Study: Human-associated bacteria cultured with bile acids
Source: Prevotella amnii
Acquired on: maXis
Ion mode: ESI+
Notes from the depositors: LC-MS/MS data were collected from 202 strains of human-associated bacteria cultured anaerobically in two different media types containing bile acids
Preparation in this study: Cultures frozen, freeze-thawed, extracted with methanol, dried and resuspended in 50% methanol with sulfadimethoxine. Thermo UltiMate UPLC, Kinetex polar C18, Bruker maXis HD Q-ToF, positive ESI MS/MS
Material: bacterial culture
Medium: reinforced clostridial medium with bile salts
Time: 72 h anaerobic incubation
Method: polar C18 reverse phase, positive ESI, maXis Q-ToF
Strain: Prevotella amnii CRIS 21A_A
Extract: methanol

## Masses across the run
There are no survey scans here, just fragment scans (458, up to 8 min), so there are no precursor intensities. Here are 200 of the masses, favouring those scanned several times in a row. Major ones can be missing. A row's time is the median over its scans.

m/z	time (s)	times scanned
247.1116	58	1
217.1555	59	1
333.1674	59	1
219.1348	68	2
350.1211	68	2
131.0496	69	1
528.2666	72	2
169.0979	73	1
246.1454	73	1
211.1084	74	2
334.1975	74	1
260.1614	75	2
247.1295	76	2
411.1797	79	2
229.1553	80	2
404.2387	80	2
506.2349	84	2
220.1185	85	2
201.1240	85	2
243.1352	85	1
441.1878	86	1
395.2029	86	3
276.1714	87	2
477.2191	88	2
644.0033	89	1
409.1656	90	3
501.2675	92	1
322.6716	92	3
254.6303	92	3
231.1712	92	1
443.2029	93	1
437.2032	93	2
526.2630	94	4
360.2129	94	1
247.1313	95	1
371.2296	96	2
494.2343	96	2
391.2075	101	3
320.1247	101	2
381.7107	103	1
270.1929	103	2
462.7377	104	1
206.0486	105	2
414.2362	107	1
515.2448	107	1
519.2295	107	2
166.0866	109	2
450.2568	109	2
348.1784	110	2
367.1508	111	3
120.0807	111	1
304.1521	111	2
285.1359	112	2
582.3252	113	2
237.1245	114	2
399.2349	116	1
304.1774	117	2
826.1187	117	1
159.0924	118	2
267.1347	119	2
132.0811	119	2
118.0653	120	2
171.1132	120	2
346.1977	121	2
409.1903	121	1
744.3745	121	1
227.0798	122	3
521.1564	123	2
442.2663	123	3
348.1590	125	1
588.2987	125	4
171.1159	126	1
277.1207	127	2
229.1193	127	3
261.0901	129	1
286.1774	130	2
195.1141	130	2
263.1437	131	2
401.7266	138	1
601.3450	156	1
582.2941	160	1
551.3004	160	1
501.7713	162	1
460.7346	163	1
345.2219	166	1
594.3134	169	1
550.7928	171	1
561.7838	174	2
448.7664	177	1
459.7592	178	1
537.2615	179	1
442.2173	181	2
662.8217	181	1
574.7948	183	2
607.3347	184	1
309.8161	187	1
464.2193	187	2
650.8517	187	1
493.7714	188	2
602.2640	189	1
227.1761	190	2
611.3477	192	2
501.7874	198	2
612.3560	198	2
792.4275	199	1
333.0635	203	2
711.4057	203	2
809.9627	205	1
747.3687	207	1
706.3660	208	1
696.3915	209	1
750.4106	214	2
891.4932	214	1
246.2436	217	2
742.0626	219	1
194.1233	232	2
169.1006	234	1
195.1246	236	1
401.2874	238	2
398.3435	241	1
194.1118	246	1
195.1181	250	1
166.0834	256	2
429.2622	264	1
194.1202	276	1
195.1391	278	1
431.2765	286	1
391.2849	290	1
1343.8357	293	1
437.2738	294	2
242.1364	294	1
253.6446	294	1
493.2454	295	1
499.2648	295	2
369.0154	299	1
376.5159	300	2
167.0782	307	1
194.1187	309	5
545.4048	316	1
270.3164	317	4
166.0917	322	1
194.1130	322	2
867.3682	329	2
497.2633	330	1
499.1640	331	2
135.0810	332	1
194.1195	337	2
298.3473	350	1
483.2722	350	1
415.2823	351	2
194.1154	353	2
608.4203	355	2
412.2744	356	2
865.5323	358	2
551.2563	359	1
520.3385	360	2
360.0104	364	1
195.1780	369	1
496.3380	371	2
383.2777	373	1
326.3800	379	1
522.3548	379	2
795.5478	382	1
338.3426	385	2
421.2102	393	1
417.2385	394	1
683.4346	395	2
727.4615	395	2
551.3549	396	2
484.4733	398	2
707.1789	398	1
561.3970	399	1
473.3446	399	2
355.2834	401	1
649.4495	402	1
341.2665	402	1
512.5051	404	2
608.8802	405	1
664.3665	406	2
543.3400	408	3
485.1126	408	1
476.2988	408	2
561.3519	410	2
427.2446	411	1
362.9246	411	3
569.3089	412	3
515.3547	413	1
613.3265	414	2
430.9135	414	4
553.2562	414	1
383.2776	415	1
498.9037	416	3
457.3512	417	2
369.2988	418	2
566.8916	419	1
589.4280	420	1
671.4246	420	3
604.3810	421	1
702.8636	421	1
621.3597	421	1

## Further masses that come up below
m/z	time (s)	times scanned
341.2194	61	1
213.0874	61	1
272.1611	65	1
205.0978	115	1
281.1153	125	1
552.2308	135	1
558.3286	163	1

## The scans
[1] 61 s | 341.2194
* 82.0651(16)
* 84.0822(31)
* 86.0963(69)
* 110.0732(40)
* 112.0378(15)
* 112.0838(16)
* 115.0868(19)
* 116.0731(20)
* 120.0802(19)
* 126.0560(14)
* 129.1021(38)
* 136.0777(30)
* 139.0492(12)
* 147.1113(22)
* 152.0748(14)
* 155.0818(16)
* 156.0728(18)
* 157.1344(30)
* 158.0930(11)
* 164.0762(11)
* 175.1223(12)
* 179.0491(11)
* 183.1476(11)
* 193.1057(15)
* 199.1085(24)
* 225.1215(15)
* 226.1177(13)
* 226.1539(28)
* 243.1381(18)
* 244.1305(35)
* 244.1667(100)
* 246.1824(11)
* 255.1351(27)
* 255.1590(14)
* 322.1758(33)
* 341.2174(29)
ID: [M+H]+ of C16H28N4O4; a weak lead is prolylprolyllysine, NCCCCC(NC(=O)C1CCCN1C(=O)C1CCCN1)C(=O)O or something close to it. This scan alone may not settle the call. (p = 0.69).
Structure candidates for C16H28N4O4 [M+H]+, most likely first: prolylprolyllysine, NCCCCC(NC(=O)C1CCCN1C(=O)C1CCCN1)C(=O)O 0.32 | not listed 0.68
Annotated peaks: 341.2174: C16H29N4O4+ precursor | 255.1351: C12H19N2O4+ (C4H10N2 lost) | 244.1305: C10H18N3O4+ (C6H11N lost) | 226.1539: C11H20N3O2+ | 226.1177: C10H16N3O3+ | 199.1085: C9H15N2O3+ | 179.0491: C13H7O+ | 175.1223: C11H15N2+ | 158.0930: C6H12N3O2+ | 157.1344: C8H17N2O+ | 155.0818: C7H11N2O2+ | 139.0492: C6H7N2O2+ | 129.1021: C6H13N2O+ | 120.0802: C8H10N+ | 115.0868: C5H11N2O+ | 86.0963: C5H12N+ | 82.0651: C5H8N+

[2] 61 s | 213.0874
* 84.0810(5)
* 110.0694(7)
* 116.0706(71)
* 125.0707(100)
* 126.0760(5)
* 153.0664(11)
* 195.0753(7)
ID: [M+H]+ of C9H12N2O4; a weak lead is O=C(O)CC1NC(=O)C2CCCN2C1=O or something close to it. (p = 0.51). Class: Carboxylic acids and derivatives.
Annotated peaks: 195.0753: C9H11N2O3+ (H2O lost) | 153.0664: C7H9N2O2+ (C2H4O2 lost) | 125.0707: C6H9N2O+ (C3H4O3 lost) | 116.0706: C5H10NO2+ (C4H3NO2 lost) | 84.0810: C5H10N+

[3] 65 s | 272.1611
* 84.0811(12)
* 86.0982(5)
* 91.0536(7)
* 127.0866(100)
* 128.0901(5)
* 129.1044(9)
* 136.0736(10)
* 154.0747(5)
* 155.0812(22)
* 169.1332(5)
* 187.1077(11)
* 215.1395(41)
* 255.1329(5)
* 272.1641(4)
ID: [M+H]+ of C12H21N3O4; a weak lead is Gly-Pro-Val, CC(C)C(NC(=O)C1CCCN1C(=O)CN)C(=O)O or something close to it. (p = 0.65).
Annotated peaks: 255.1329: C12H19N2O4+ (NH3 lost) | 215.1395: C10H19N2O3+ (C2H3NO lost) | 187.1077: C8H15N2O3+ (C4H7NO lost) | 169.1332: C9H17N2O+ | 155.0812: C7H11N2O2+ | 127.0866: C6H11N2O+ | 91.0536: C7H7+ | 84.0811: C5H10N+

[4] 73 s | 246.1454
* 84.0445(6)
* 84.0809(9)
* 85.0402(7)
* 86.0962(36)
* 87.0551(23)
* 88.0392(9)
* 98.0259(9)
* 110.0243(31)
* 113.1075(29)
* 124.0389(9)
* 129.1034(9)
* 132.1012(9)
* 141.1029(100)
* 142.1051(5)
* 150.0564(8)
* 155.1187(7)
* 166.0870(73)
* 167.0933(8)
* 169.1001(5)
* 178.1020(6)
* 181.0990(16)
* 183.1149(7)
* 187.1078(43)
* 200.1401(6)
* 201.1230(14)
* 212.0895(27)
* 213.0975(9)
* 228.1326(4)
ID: [M+H]+ of C10H19N3O4; a weak lead is Asn-Leu, CC(C)CC(NC(=O)C(N)CC(N)=O)C(=O)O or something close to it. (p = 0.52).
Structure candidates for C10H19N3O4 [M+H]+, most likely first: Asn-Leu, CC(C)CC(NC(=O)C(N)CC(N)=O)C(=O)O 0.40 | Asparaginyl-Isoleucine, CCC(C)C(NC(=O)C(N)CC(N)=O)C(=O)O 0.05 | not listed 0.55
Annotated peaks: 201.1230: C9H17N2O3+ (CH3NO lost) | 200.1401: C9H18N3O2+ (CH2O2 lost) | 187.1078: C8H15N2O3+ (C2H5NO lost) | 166.0870: C9H12NO2+ | 155.1187: C8H15N2O+ (C2H5NO3 lost) | 141.1029: C7H13N2O+ | 132.1012: C6H14NO2+ | 124.0389: C6H6NO2+ | 113.1075: C6H13N2+ | 110.0243: C5H4NO2+ | 88.0392: C3H6NO2+ | 87.0551: C3H7N2O+ | 86.0962: C5H12N+ | 85.0402: C3H5N2O+ | 84.0809: C5H10N+ | 84.0445: C4H6NO+

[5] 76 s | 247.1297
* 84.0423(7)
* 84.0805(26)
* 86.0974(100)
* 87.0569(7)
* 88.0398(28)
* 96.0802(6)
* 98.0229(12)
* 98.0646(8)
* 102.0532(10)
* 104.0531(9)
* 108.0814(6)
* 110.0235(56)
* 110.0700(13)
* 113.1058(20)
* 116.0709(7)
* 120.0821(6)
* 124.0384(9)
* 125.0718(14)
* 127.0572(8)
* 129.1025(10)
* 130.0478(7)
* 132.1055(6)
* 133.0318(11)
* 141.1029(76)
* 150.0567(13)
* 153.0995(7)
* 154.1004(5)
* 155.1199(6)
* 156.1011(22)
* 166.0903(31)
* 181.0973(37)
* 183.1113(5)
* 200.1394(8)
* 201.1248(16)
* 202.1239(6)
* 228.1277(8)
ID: [M+H]+ of C10H18N2O5; a weak lead is aspartylleucine, CC(C)CC(NC(=O)C(N)CC(=O)O)C(=O)O or something close to it. (p = 0.57).
Annotated peaks: 181.0973: C9H13N2O2+ | 156.1011: C8H14NO2+ (C2H5NO3 lost) | 141.1029: C7H13N2O+ | 129.1025: C6H13N2O+ | 125.0718: C6H9N2O+ | 124.0384: C6H6NO2+ | 116.0709: C5H10NO2+ | 110.0235: C5H4NO2+ | 108.0814: C7H10N+ | 98.0229: C4H4NO2+ | 96.0802: C6H10N+ | 88.0398: C3H6NO2+ | 84.0805: C5H10N+

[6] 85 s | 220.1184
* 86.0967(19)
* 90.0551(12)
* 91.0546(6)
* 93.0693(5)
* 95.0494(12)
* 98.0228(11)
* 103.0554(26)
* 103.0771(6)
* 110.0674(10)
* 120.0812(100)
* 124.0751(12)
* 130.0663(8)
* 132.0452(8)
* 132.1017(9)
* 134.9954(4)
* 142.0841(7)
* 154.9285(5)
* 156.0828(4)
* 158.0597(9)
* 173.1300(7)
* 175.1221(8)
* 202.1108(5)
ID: [M+H]+ of C9H17NO5, probably pantothenic acid, CC(C)(CO)C(O)C(=O)NCCC(=O)O. (p = 0.83).
Structure candidates for C9H17NO5 [M+H]+, most likely first: pantothenic acid, CC(C)(CO)C(O)C(=O)NCCC(=O)O 0.83 | not listed 0.17
Annotated peaks: 132.1017: C6H14NO2+ (C3H4O3 lost) | 132.0452: C8H6NO+ | 124.0751: C7H10NO+ | 120.0812: C8H10N+ | 98.0228: C4H4NO2+ | 95.0494: C6H7O+ | 93.0693: C7H9+ | 91.0546: C7H7+ | 90.0551: C3H8NO2+ | 86.0967: C5H12N+

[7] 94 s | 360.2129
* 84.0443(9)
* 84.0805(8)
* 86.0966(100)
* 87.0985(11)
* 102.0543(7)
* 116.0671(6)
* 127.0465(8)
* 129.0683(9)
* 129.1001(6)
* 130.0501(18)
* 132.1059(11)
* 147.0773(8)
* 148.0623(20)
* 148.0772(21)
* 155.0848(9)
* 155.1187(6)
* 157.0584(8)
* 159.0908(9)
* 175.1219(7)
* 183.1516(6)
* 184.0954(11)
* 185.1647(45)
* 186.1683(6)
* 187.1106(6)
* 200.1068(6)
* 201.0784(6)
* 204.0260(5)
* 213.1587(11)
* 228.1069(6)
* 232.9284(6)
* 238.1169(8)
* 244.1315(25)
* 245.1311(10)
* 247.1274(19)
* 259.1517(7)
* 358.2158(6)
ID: [M+H]+ of C16H29N3O6; a weak lead is Leu-Val-Glu, CC(C)CC(N)C(=O)NC(C(=O)NC(CCC(=O)O)C(=O)O)C(C)C or something close to it. (p = 0.51).
Structure candidates for C16H29N3O6 [M+H]+, most likely first: Leu-Val-Glu, CC(C)CC(N)C(=O)NC(C(=O)NC(CCC(=O)O)C(=O)O)C(C)C 0.28 | Ile-Val-Glu, CCC(C)C(N)C(=O)NC(C(=O)NC(CCC(=O)O)C(=O)O)C(C)C 0.13 | not listed 0.59
Annotated peaks: 247.1274: C10H19N2O5+ | 213.1587: C11H21N2O2+ | 204.0260: C5H6N3O6+ | 200.1068: C13H14NO+ | 185.1647: C10H21N2O+ | 175.1219: C11H15N2+ | 159.0908: C10H11N2+ | 155.1187: C8H15N2O+ | 155.0848: C12H11+ | 148.0623: C8H8N2O+• | 147.0773: C5H11N2O3+ | 130.0501: C5H8NO3+ | 102.0543: C4H8NO2+ | 86.0966: C5H12N+ | 84.0805: C5H10N+ | 84.0443: C4H6NO+

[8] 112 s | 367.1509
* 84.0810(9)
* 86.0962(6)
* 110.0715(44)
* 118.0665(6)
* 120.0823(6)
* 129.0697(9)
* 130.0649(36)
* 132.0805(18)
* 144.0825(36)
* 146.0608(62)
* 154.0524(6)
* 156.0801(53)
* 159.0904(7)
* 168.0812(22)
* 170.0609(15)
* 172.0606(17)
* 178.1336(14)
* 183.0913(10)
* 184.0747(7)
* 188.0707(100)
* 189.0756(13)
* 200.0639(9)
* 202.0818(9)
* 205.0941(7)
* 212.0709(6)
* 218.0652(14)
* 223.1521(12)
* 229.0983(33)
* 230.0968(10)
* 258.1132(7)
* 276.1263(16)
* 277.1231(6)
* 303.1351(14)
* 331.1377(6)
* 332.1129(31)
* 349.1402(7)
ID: Tentative: 1-beta-D-Glucopyranosyl-L-tryptophan (C17H22N2O7, [M+H]+), NC(Cc1cn(C2OC(CO)C(O)C(O)C2O)c2ccccc12)C(=O)O, or a close isomer.
Annotated peaks: 332.1129: C17H18NO6+ (H2O + NH3 lost) | 303.1351: C16H19N2O4+ (CH2O2 + H2O lost) | 258.1132: C15H16NO3+ | 229.0983: C13H13N2O2+ | 218.0652: C8H12NO6+ | 188.0707: C11H10NO2+ | 184.0747: C12H10NO+ | 183.0913: C12H11N2+ | 172.0606: C7H10NO4+ | 170.0609: C11H8NO+ | 168.0812: C12H10N+ | 156.0801: C11H10N+ | 146.0608: C9H8NO+ | 132.0805: C9H10N+ | 130.0649: C9H8N+ | 129.0697: C10H9+

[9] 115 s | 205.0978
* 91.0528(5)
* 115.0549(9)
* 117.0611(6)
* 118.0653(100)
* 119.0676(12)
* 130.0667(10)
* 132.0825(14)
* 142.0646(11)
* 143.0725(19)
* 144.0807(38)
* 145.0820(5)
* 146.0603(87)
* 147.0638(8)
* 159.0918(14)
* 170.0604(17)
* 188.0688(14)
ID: C11H12N2O2, seen as [M+H]+. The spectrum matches Tryptophan, NC(Cc1c[nH]c2ccccc12)C(=O)O (MSI level 2).
Annotated peaks: 170.0604: C11H8NO+ (H2O + NH3 lost) | 159.0918: C10H11N2+ tryptophan immonium | 146.0603: C9H8NO+ (C2H5NO lost) | 144.0807: C10H10N+ (CH3NO2 lost) | 143.0725: C10H9N+• | 142.0646: C10H8N+ (CH5NO2 lost) | 118.0653: C8H8N+ (*c1c[nH]c2ccccc12) | 115.0549: C9H7+ (C2H6N2O2 lost)

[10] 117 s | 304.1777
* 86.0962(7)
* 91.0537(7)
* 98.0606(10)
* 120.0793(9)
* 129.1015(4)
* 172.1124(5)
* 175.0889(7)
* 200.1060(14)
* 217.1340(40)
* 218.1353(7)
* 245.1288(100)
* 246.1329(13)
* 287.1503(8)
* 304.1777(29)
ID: Likely N=C(N)NCCCC1NC(=O)C(Cc2ccccc2)NC1=O or a close isomer (C15H21N5O2, [M+H]+). (p = 0.73).
Annotated peaks: 304.1777: C15H22N5O2+ precursor | 287.1503: C15H19N4O2+ (NH3 lost) | 245.1288: C14H17N2O2+ (CH5N3 lost) | 217.1340: C13H17N2O+ (C2H5N3O lost) | 200.1060: C13H14NO+ | 172.1124: C12H14N+ | 129.1015: C6H13N2O+ | 98.0606: C5H8NO+ | 91.0537: C7H7+ | 86.0962: C5H12N+

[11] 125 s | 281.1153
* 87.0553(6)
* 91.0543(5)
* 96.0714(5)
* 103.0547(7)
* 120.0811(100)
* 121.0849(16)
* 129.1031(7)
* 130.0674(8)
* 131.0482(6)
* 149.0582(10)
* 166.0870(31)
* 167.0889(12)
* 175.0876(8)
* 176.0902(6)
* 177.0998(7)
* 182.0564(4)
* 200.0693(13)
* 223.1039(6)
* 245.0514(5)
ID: [M+H]+ of C13H16N2O5: Asp-Phe, NC(CC(=O)O)C(=O)NC(Cc1ccccc1)C(=O)O, or an isomer much like it. (p = 0.92).
Annotated peaks: 166.0870: C9H12NO2+ | 131.0482: C9H7O+ | 129.1031: C6H13N2O+ | 120.0811: C8H10N+ | 103.0547: C8H7+ | 91.0543: C7H7+ | 87.0553: C3H7N2O+

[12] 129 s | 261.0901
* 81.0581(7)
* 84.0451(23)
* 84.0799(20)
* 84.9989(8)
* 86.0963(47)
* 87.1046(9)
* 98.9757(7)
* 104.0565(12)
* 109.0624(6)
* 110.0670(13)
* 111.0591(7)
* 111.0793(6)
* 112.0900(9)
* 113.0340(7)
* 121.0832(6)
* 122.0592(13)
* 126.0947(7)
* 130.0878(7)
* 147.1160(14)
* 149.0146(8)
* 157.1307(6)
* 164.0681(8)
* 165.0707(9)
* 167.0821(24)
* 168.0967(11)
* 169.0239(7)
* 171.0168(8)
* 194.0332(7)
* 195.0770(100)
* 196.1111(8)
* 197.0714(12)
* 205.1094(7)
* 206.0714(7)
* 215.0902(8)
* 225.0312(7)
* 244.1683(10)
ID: [M+H]+ of C10H16N2O4S; a weak lead is PyroGlu-Met, CSCCC(NC(=O)C1CCC(=O)N1)C(=O)O or something close to it. This scan alone may not settle the call. (p = 0.53).
Structure candidates for C10H16N2O4S [M+H]+, most likely first: PyroGlu-Met, CSCCC(NC(=O)C1CCC(=O)N1)C(=O)O 0.11 | not listed 0.89
Annotated peaks: 195.0770: C9H11N2O3+ | 169.0239: C6H5N2O4+ | 167.0821: C8H11N2O2+ (C2H6O2S lost) | 122.0592: C7H8NO+ | 113.0340: C4H5N2O2+ | 86.0963: C5H12N+ | 84.0799: C5H10N+ | 84.0451: C4H6NO+

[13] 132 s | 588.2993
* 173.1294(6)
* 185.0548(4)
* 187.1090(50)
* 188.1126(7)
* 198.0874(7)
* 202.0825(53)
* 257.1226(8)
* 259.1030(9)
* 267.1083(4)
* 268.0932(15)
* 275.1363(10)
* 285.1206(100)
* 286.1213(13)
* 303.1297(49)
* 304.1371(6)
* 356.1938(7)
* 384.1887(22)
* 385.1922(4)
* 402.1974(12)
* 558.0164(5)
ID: Ion C24H42N7O10+, likely [M+H]+ of C24H41N7O10; structure open. (p = 0.96).
Annotated peaks: 402.1974: C16H28N5O7+ | 356.1938: C15H26N5O5+ | 304.1371: C9H18N7O5+ | 257.1226: C9H21O8+ | 198.0874: C8H12N3O3+ | 185.0548: C7H9N2O4+ | 173.1294: C8H17N2O2+

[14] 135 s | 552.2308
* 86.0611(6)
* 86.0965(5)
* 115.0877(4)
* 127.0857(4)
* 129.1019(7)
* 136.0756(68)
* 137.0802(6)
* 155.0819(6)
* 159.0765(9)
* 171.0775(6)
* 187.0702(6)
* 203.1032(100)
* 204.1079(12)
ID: [M+H]+ of C24H33N5O10; a weak lead is CC(NC(=O)C(N)CC(=O)O)C(=O)NC(Cc1ccc(O)cc1)C(=O)N1CCCC1C(=O)NC(CO)C(=O)O or something close to it. (p = 0.52).
Annotated peaks: 203.1032: C8H15N2O4+ | 159.0765: C6H11N2O3+ | 155.0819: C7H11N2O2+ | 136.0756: C8H10NO+ | 129.1019: C6H13N2O+ | 127.0857: C6H11N2O+ | 86.0965: C5H12N+

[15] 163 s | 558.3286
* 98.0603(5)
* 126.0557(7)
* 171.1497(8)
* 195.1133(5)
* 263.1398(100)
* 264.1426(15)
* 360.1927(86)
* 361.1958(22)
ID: Likely CC(C)C(N)C(=O)NC(C(=O)N1CCCC1C(=O)N1CCCC1C(=O)NC(Cc1ccccc1)C(=O)O)C(C)C or a close isomer (C29H43N5O6, [M+H]+). (p = 0.78).
Annotated peaks: 360.1927: C19H26N3O4+ | 263.1398: C14H19N2O3+ | 195.1133: C10H15N2O2+ | 171.1497: C9H19N2O+ | 126.0557: C6H8NO2+ | 98.0603: C5H8NO+

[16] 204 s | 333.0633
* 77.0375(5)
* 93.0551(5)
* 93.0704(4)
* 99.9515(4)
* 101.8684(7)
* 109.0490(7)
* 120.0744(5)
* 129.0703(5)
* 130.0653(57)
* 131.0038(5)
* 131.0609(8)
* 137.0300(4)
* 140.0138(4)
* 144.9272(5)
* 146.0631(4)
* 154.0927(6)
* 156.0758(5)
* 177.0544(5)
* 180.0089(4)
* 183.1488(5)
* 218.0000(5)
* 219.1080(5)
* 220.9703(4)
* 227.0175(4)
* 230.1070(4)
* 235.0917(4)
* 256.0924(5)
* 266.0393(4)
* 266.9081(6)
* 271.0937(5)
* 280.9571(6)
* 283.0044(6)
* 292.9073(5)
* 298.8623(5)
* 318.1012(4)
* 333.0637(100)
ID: [M+Na]+ of C12H14N4O4S; a weak lead is Sulfadimethoxine, COc1cc(NS(=O)(=O)c2ccc(N)cc2)nc(OC)n1 or something close to it. Another ion of the same compound would help confirm this. (p = 0.69).
Annotated peaks: 333.0637: C12H14N4NaO4S+ precursor | 218.0000: C7H5N3NaO2S+ | 177.0544: C10H9O3+ | 146.0631: C6H12NOS+ | 131.0609: C8H7N2+ | 130.0653: C9H8N+ | 129.0703: C10H9+ | 93.0704: C7H9+ | 93.0551: C3H9O3+

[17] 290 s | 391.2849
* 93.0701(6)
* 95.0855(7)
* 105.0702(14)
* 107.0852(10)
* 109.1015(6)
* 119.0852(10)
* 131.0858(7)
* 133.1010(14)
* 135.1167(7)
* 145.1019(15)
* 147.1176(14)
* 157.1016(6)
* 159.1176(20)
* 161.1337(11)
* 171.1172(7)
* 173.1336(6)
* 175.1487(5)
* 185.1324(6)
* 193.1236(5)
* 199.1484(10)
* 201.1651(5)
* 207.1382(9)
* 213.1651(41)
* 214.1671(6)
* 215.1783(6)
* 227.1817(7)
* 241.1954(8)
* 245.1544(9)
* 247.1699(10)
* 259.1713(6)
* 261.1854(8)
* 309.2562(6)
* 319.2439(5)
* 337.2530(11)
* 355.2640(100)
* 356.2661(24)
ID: Putatively cholic acid (C24H40O5, [M+H-H2O]+): CC(CCC(=O)O)C1CCC2C3C(O)CC4CC(O)CCC4(C)C3CC(O)C12C Could also be 1,3,12-Trihydroxycholan-24-oic acid (CC(CCC(=O)O)C1CCC2C3CCC4CC(O)CC(O)C4(C)C3CC(O)C12C).
Annotated peaks: 355.2640: C24H35O2+ (2 H2O lost) | 337.2530: C24H33O+ (3 H2O lost) | 319.2439: C24H31+ | 309.2562: C23H33+ | 261.1854: C17H25O2+ | 247.1699: C16H23O2+ | 245.1544: C16H21O2+ | 241.1954: C18H25+ | 215.1783: C16H23+ | 207.1382: C13H19O2+ | 199.1484: C15H19+ | 185.1324: C14H17+ | 175.1487: C13H19+ | 171.1172: C13H15+ | 159.1176: C12H15+ | 157.1016: C12H13+ | 147.1176: C11H15+ | 145.1019: C11H13+ | 135.1167: C10H15+ | 133.1010: C10H13+ | 131.0858: C10H11+ | 119.0852: C9H11+ | 109.1015: C8H13+ | 107.0852: C8H11+ | 105.0702: C8H9+ | 95.0855: C7H11+

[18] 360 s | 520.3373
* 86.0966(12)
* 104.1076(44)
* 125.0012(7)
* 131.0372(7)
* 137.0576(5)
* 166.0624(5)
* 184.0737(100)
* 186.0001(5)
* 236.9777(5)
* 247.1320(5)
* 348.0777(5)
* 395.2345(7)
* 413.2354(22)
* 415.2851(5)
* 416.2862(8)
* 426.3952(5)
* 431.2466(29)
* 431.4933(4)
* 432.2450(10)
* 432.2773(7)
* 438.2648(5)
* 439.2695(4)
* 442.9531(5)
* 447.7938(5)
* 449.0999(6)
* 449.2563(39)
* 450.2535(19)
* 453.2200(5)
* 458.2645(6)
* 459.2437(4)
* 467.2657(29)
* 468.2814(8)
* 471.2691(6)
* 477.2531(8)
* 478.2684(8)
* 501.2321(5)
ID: lysophosphatidylcholine; LPC 18:2; C26H50NO7P; [M+H]+. Double-bond position and branching are not determined.
Annotated peaks: 458.2645: C23H41NO6P+ | 415.2851: C26H39O4+ | 247.1320: C15H19O3+ | 184.0737: C5H15NO4P+ | 166.0624: C5H13NO3P+ | 104.1076: C5H14NO+ | 86.0966: C5H12N+

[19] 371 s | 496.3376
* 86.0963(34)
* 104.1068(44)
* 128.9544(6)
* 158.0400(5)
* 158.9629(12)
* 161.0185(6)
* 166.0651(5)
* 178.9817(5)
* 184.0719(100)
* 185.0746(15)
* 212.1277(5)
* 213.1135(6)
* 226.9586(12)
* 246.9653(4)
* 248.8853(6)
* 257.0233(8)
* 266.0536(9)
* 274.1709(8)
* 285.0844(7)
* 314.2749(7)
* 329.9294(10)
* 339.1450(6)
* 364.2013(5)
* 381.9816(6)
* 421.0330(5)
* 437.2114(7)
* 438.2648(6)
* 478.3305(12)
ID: Lipid: LPC 16:0 (C24H50NO7P, [M+H]+). Branching and the place of the chain on the backbone are not determined.
Annotated peaks: 478.3305: C24H49NO6P+ (H2O lost) | 212.1277: C11H18NO3+ | 166.0651: C12H8N+ | 104.1068: C5H14NO+ | 86.0963: C5H12N+

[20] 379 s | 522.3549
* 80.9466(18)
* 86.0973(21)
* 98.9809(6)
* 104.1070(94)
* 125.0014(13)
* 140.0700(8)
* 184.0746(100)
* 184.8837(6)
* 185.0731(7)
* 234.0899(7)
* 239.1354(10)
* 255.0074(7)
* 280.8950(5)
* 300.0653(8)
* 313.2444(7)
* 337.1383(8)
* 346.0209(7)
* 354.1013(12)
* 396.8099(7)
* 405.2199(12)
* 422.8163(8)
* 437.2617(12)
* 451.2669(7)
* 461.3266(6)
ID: LPC 18:1, C26H52NO7P, [M+H]+; lysophosphatidylcholine by its class-specific fragments.
Annotated peaks: 184.0746: C12H10NO+ | 140.0700: C7H10NO2+ | 104.1070: C5H14NO+ | 86.0973: C5H12N+

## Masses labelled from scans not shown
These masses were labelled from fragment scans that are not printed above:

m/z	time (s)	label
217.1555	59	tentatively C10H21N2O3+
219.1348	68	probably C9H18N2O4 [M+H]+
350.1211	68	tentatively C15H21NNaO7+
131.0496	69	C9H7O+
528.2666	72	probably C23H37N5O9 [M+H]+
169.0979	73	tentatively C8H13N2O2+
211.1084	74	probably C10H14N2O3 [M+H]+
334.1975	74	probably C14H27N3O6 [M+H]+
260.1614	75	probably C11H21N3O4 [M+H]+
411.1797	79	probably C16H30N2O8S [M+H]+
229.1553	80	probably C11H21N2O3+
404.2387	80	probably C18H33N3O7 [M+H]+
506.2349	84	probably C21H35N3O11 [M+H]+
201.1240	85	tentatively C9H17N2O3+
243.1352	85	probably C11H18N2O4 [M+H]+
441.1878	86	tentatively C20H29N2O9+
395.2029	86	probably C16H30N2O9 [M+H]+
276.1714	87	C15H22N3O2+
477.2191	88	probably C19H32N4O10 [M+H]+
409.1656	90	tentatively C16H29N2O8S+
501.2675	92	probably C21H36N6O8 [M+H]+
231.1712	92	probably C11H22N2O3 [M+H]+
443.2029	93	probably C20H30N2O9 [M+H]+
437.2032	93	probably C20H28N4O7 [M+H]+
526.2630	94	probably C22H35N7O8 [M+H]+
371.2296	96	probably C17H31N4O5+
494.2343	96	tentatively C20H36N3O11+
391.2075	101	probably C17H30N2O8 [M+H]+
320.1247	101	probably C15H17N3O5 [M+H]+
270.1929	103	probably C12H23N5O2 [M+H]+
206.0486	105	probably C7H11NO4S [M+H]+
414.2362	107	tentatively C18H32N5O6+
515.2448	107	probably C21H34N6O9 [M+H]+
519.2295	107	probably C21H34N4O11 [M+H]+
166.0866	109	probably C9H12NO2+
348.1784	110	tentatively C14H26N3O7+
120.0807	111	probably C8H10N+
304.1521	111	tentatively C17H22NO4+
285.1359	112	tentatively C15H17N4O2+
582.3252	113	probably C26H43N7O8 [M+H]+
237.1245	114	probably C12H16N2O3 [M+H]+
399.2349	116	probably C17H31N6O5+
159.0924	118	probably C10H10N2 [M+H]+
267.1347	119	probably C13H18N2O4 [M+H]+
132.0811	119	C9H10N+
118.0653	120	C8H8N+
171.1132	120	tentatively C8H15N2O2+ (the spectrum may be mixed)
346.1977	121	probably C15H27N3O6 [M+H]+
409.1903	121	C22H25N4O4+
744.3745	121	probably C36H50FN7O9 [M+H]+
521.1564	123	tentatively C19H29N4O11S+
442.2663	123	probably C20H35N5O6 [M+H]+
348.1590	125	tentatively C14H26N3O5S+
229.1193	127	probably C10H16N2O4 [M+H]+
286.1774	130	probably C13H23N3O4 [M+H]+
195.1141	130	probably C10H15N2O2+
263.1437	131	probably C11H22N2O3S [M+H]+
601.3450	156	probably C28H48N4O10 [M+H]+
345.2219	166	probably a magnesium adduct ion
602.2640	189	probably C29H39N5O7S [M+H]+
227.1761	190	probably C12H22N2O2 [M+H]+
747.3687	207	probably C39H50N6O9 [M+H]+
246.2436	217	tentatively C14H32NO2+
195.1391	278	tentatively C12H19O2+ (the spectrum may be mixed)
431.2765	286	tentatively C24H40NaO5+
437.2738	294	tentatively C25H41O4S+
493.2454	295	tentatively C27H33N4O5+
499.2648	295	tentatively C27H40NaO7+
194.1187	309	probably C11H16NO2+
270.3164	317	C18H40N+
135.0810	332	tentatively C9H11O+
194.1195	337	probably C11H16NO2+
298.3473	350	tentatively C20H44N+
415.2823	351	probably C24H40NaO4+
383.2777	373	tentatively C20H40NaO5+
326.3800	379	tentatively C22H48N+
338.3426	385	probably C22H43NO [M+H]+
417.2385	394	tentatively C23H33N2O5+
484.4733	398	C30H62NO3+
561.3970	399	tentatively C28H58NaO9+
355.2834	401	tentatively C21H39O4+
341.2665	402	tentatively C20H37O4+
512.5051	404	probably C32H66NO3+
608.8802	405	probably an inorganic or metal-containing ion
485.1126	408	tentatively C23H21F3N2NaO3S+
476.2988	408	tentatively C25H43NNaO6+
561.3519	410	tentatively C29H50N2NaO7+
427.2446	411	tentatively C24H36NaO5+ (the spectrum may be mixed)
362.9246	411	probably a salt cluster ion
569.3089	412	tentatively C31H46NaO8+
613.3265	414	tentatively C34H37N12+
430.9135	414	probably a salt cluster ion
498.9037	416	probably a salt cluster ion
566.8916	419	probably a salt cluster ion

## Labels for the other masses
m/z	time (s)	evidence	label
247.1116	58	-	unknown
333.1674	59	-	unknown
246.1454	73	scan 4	tentatively Asn-Leu or an isomer, C10H19N3O4 [M+H]+
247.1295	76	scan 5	tentatively aspartylleucine or an isomer, C10H18N2O5 [M+H]+
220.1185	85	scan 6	likely pantothenic acid, C9H17NO5 [M+H]+
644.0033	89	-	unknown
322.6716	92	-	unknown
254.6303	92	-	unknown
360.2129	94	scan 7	tentatively Leu-Val-Glu or an isomer, C16H29N3O6 [M+H]+
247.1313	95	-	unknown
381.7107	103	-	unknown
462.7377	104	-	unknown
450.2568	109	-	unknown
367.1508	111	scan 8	tentatively 1-beta-D-Glucopyranosyl-L-tryptophan or an isomer, C17H22N2O7 [M+H]+
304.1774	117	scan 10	likely N=C(N)NCCCC1NC(=O)C(Cc2ccccc2)NC1=O or an isomer, C15H21N5O2 [M+H]+
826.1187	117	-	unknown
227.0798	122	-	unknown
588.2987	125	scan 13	probably C24H41N7O10 [M+H]+
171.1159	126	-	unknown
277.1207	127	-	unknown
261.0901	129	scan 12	tentatively PyroGlu-Met or an isomer, C10H16N2O4S [M+H]+
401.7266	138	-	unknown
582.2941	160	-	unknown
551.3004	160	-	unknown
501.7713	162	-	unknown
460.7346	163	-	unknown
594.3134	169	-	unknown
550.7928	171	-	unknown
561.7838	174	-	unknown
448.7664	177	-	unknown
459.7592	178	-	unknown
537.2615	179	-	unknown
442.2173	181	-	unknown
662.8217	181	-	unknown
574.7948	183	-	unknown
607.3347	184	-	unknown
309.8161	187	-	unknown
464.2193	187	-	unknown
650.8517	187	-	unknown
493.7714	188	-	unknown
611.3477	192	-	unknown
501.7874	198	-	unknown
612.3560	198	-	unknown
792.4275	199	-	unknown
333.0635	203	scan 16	tentatively Sulfadimethoxine or an isomer, C12H14N4O4S [M+Na]+, often an added standard
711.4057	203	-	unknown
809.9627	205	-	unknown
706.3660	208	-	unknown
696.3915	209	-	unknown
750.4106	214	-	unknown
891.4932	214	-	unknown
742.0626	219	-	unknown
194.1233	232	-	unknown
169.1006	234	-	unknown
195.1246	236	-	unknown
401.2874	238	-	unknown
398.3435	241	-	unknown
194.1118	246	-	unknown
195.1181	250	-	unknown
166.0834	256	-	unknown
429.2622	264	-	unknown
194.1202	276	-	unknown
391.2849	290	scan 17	putatively cholic acid or an isomer, C24H40O5 [M+H-H2O]+
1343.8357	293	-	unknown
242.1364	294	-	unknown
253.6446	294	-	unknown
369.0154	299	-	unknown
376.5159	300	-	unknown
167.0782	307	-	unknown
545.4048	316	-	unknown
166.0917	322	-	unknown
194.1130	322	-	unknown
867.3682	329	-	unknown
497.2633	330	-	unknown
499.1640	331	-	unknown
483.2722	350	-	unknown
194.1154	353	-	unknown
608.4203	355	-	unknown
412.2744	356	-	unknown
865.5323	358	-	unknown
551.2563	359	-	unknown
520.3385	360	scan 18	LPC 18:2, C26H50NO7P [M+H]+
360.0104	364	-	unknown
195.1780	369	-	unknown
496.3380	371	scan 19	LPC 16:0, C24H50NO7P [M+H]+
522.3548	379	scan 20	LPC 18:1, C26H52NO7P [M+H]+
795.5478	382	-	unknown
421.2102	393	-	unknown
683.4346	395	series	probably an ethoxylated polymer, in a series 44.026 Da apart in neutral mass
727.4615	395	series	probably an ethoxylated polymer, in a series 44.026 Da apart in neutral mass
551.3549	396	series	probably an ethoxylated polymer, in a series 44.026 Da apart in neutral mass
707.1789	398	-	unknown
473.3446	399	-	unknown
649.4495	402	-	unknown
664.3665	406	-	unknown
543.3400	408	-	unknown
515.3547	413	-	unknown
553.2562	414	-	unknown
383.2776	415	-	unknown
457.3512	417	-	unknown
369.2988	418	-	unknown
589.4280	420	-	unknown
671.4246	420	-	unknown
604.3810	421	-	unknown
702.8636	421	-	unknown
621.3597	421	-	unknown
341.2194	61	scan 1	tentatively prolylprolyllysine or an isomer, C16H28N4O4 [M+H]+
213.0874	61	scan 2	tentatively O=C(O)CC1NC(=O)C2CCCN2C1=O or an isomer, C9H12N2O4 [M+H]+
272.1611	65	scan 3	tentatively Gly-Pro-Val or an isomer, C12H21N3O4 [M+H]+
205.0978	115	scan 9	putatively Tryptophan, C11H12N2O2 [M+H]+
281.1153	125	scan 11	Asp-Phe or an isomer, C13H16N2O5 [M+H]+
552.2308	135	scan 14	tentatively CC(NC(=O)C(N)CC(=O)O)C(=O)NC(Cc1ccc(O)cc1)C(=O)N1CCCC1C(=O)NC(CO)C(=O)O or an isomer, C24H33N5O10 [M+H]+
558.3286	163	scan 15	likely CC(C)C(N)C(=O)NC(C(=O)N1CCCC1C(=O)N1CCCC1C(=O)NC(Cc1ccccc1)C(=O)O)C(C)C or an isomer, C29H43N5O6 [M+H]+

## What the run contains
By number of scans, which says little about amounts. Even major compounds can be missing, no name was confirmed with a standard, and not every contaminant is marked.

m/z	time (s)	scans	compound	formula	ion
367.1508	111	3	tentatively 1-beta-D-Glucopyranosyl-L-tryptophan or an isomer	C17H22N2O7	[M+H]+
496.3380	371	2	LPC 16:0	C24H50NO7P	[M+H]+
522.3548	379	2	LPC 18:1	C26H52NO7P	[M+H]+
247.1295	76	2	tentatively aspartylleucine or an isomer	C10H18N2O5	[M+H]+
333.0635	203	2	tentatively Sulfadimethoxine or an isomer, often an added standard	C12H14N4O4S	[M+Na]+
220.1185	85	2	likely pantothenic acid	C9H17NO5	[M+H]+
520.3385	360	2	LPC 18:2	C26H50NO7P	[M+H]+
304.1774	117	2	likely N=C(N)NCCCC1NC(=O)C(Cc2ccccc2)NC1=O or an isomer	C15H21N5O2	[M+H]+
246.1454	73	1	tentatively Asn-Leu or an isomer	C10H19N3O4	[M+H]+
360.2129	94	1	tentatively Leu-Val-Glu or an isomer	C16H29N3O6	[M+H]+
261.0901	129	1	tentatively PyroGlu-Met or an isomer	C10H16N2O4S	[M+H]+
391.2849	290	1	putatively cholic acid or an isomer	C24H40O5	[M+H-H2O]+
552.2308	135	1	tentatively CC(NC(=O)C(N)CC(=O)O)C(=O)NC(Cc1ccc(O)cc1)C(=O)N1CCCC1C(=O)NC(CO)C(=O)O or an isomer	C24H33N5O10	[M+H]+
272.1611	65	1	tentatively Gly-Pro-Val or an isomer	C12H21N3O4	[M+H]+
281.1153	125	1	Asp-Phe or an isomer	C13H16N2O5	[M+H]+
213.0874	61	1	tentatively O=C(O)CC1NC(=O)C2CCCN2C1=O or an isomer	C9H12N2O4	[M+H]+
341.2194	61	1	tentatively prolylprolyllysine or an isomer	C16H28N4O4	[M+H]+
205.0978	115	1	putatively Tryptophan	C11H12N2O2	[M+H]+
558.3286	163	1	likely CC(C)C(N)C(=O)NC(C(=O)N1CCCC1C(=O)N1CCCC1C(=O)NC(Cc1ccccc1)C(=O)O)C(C)C or an isomer	C29H43N5O6	[M+H]+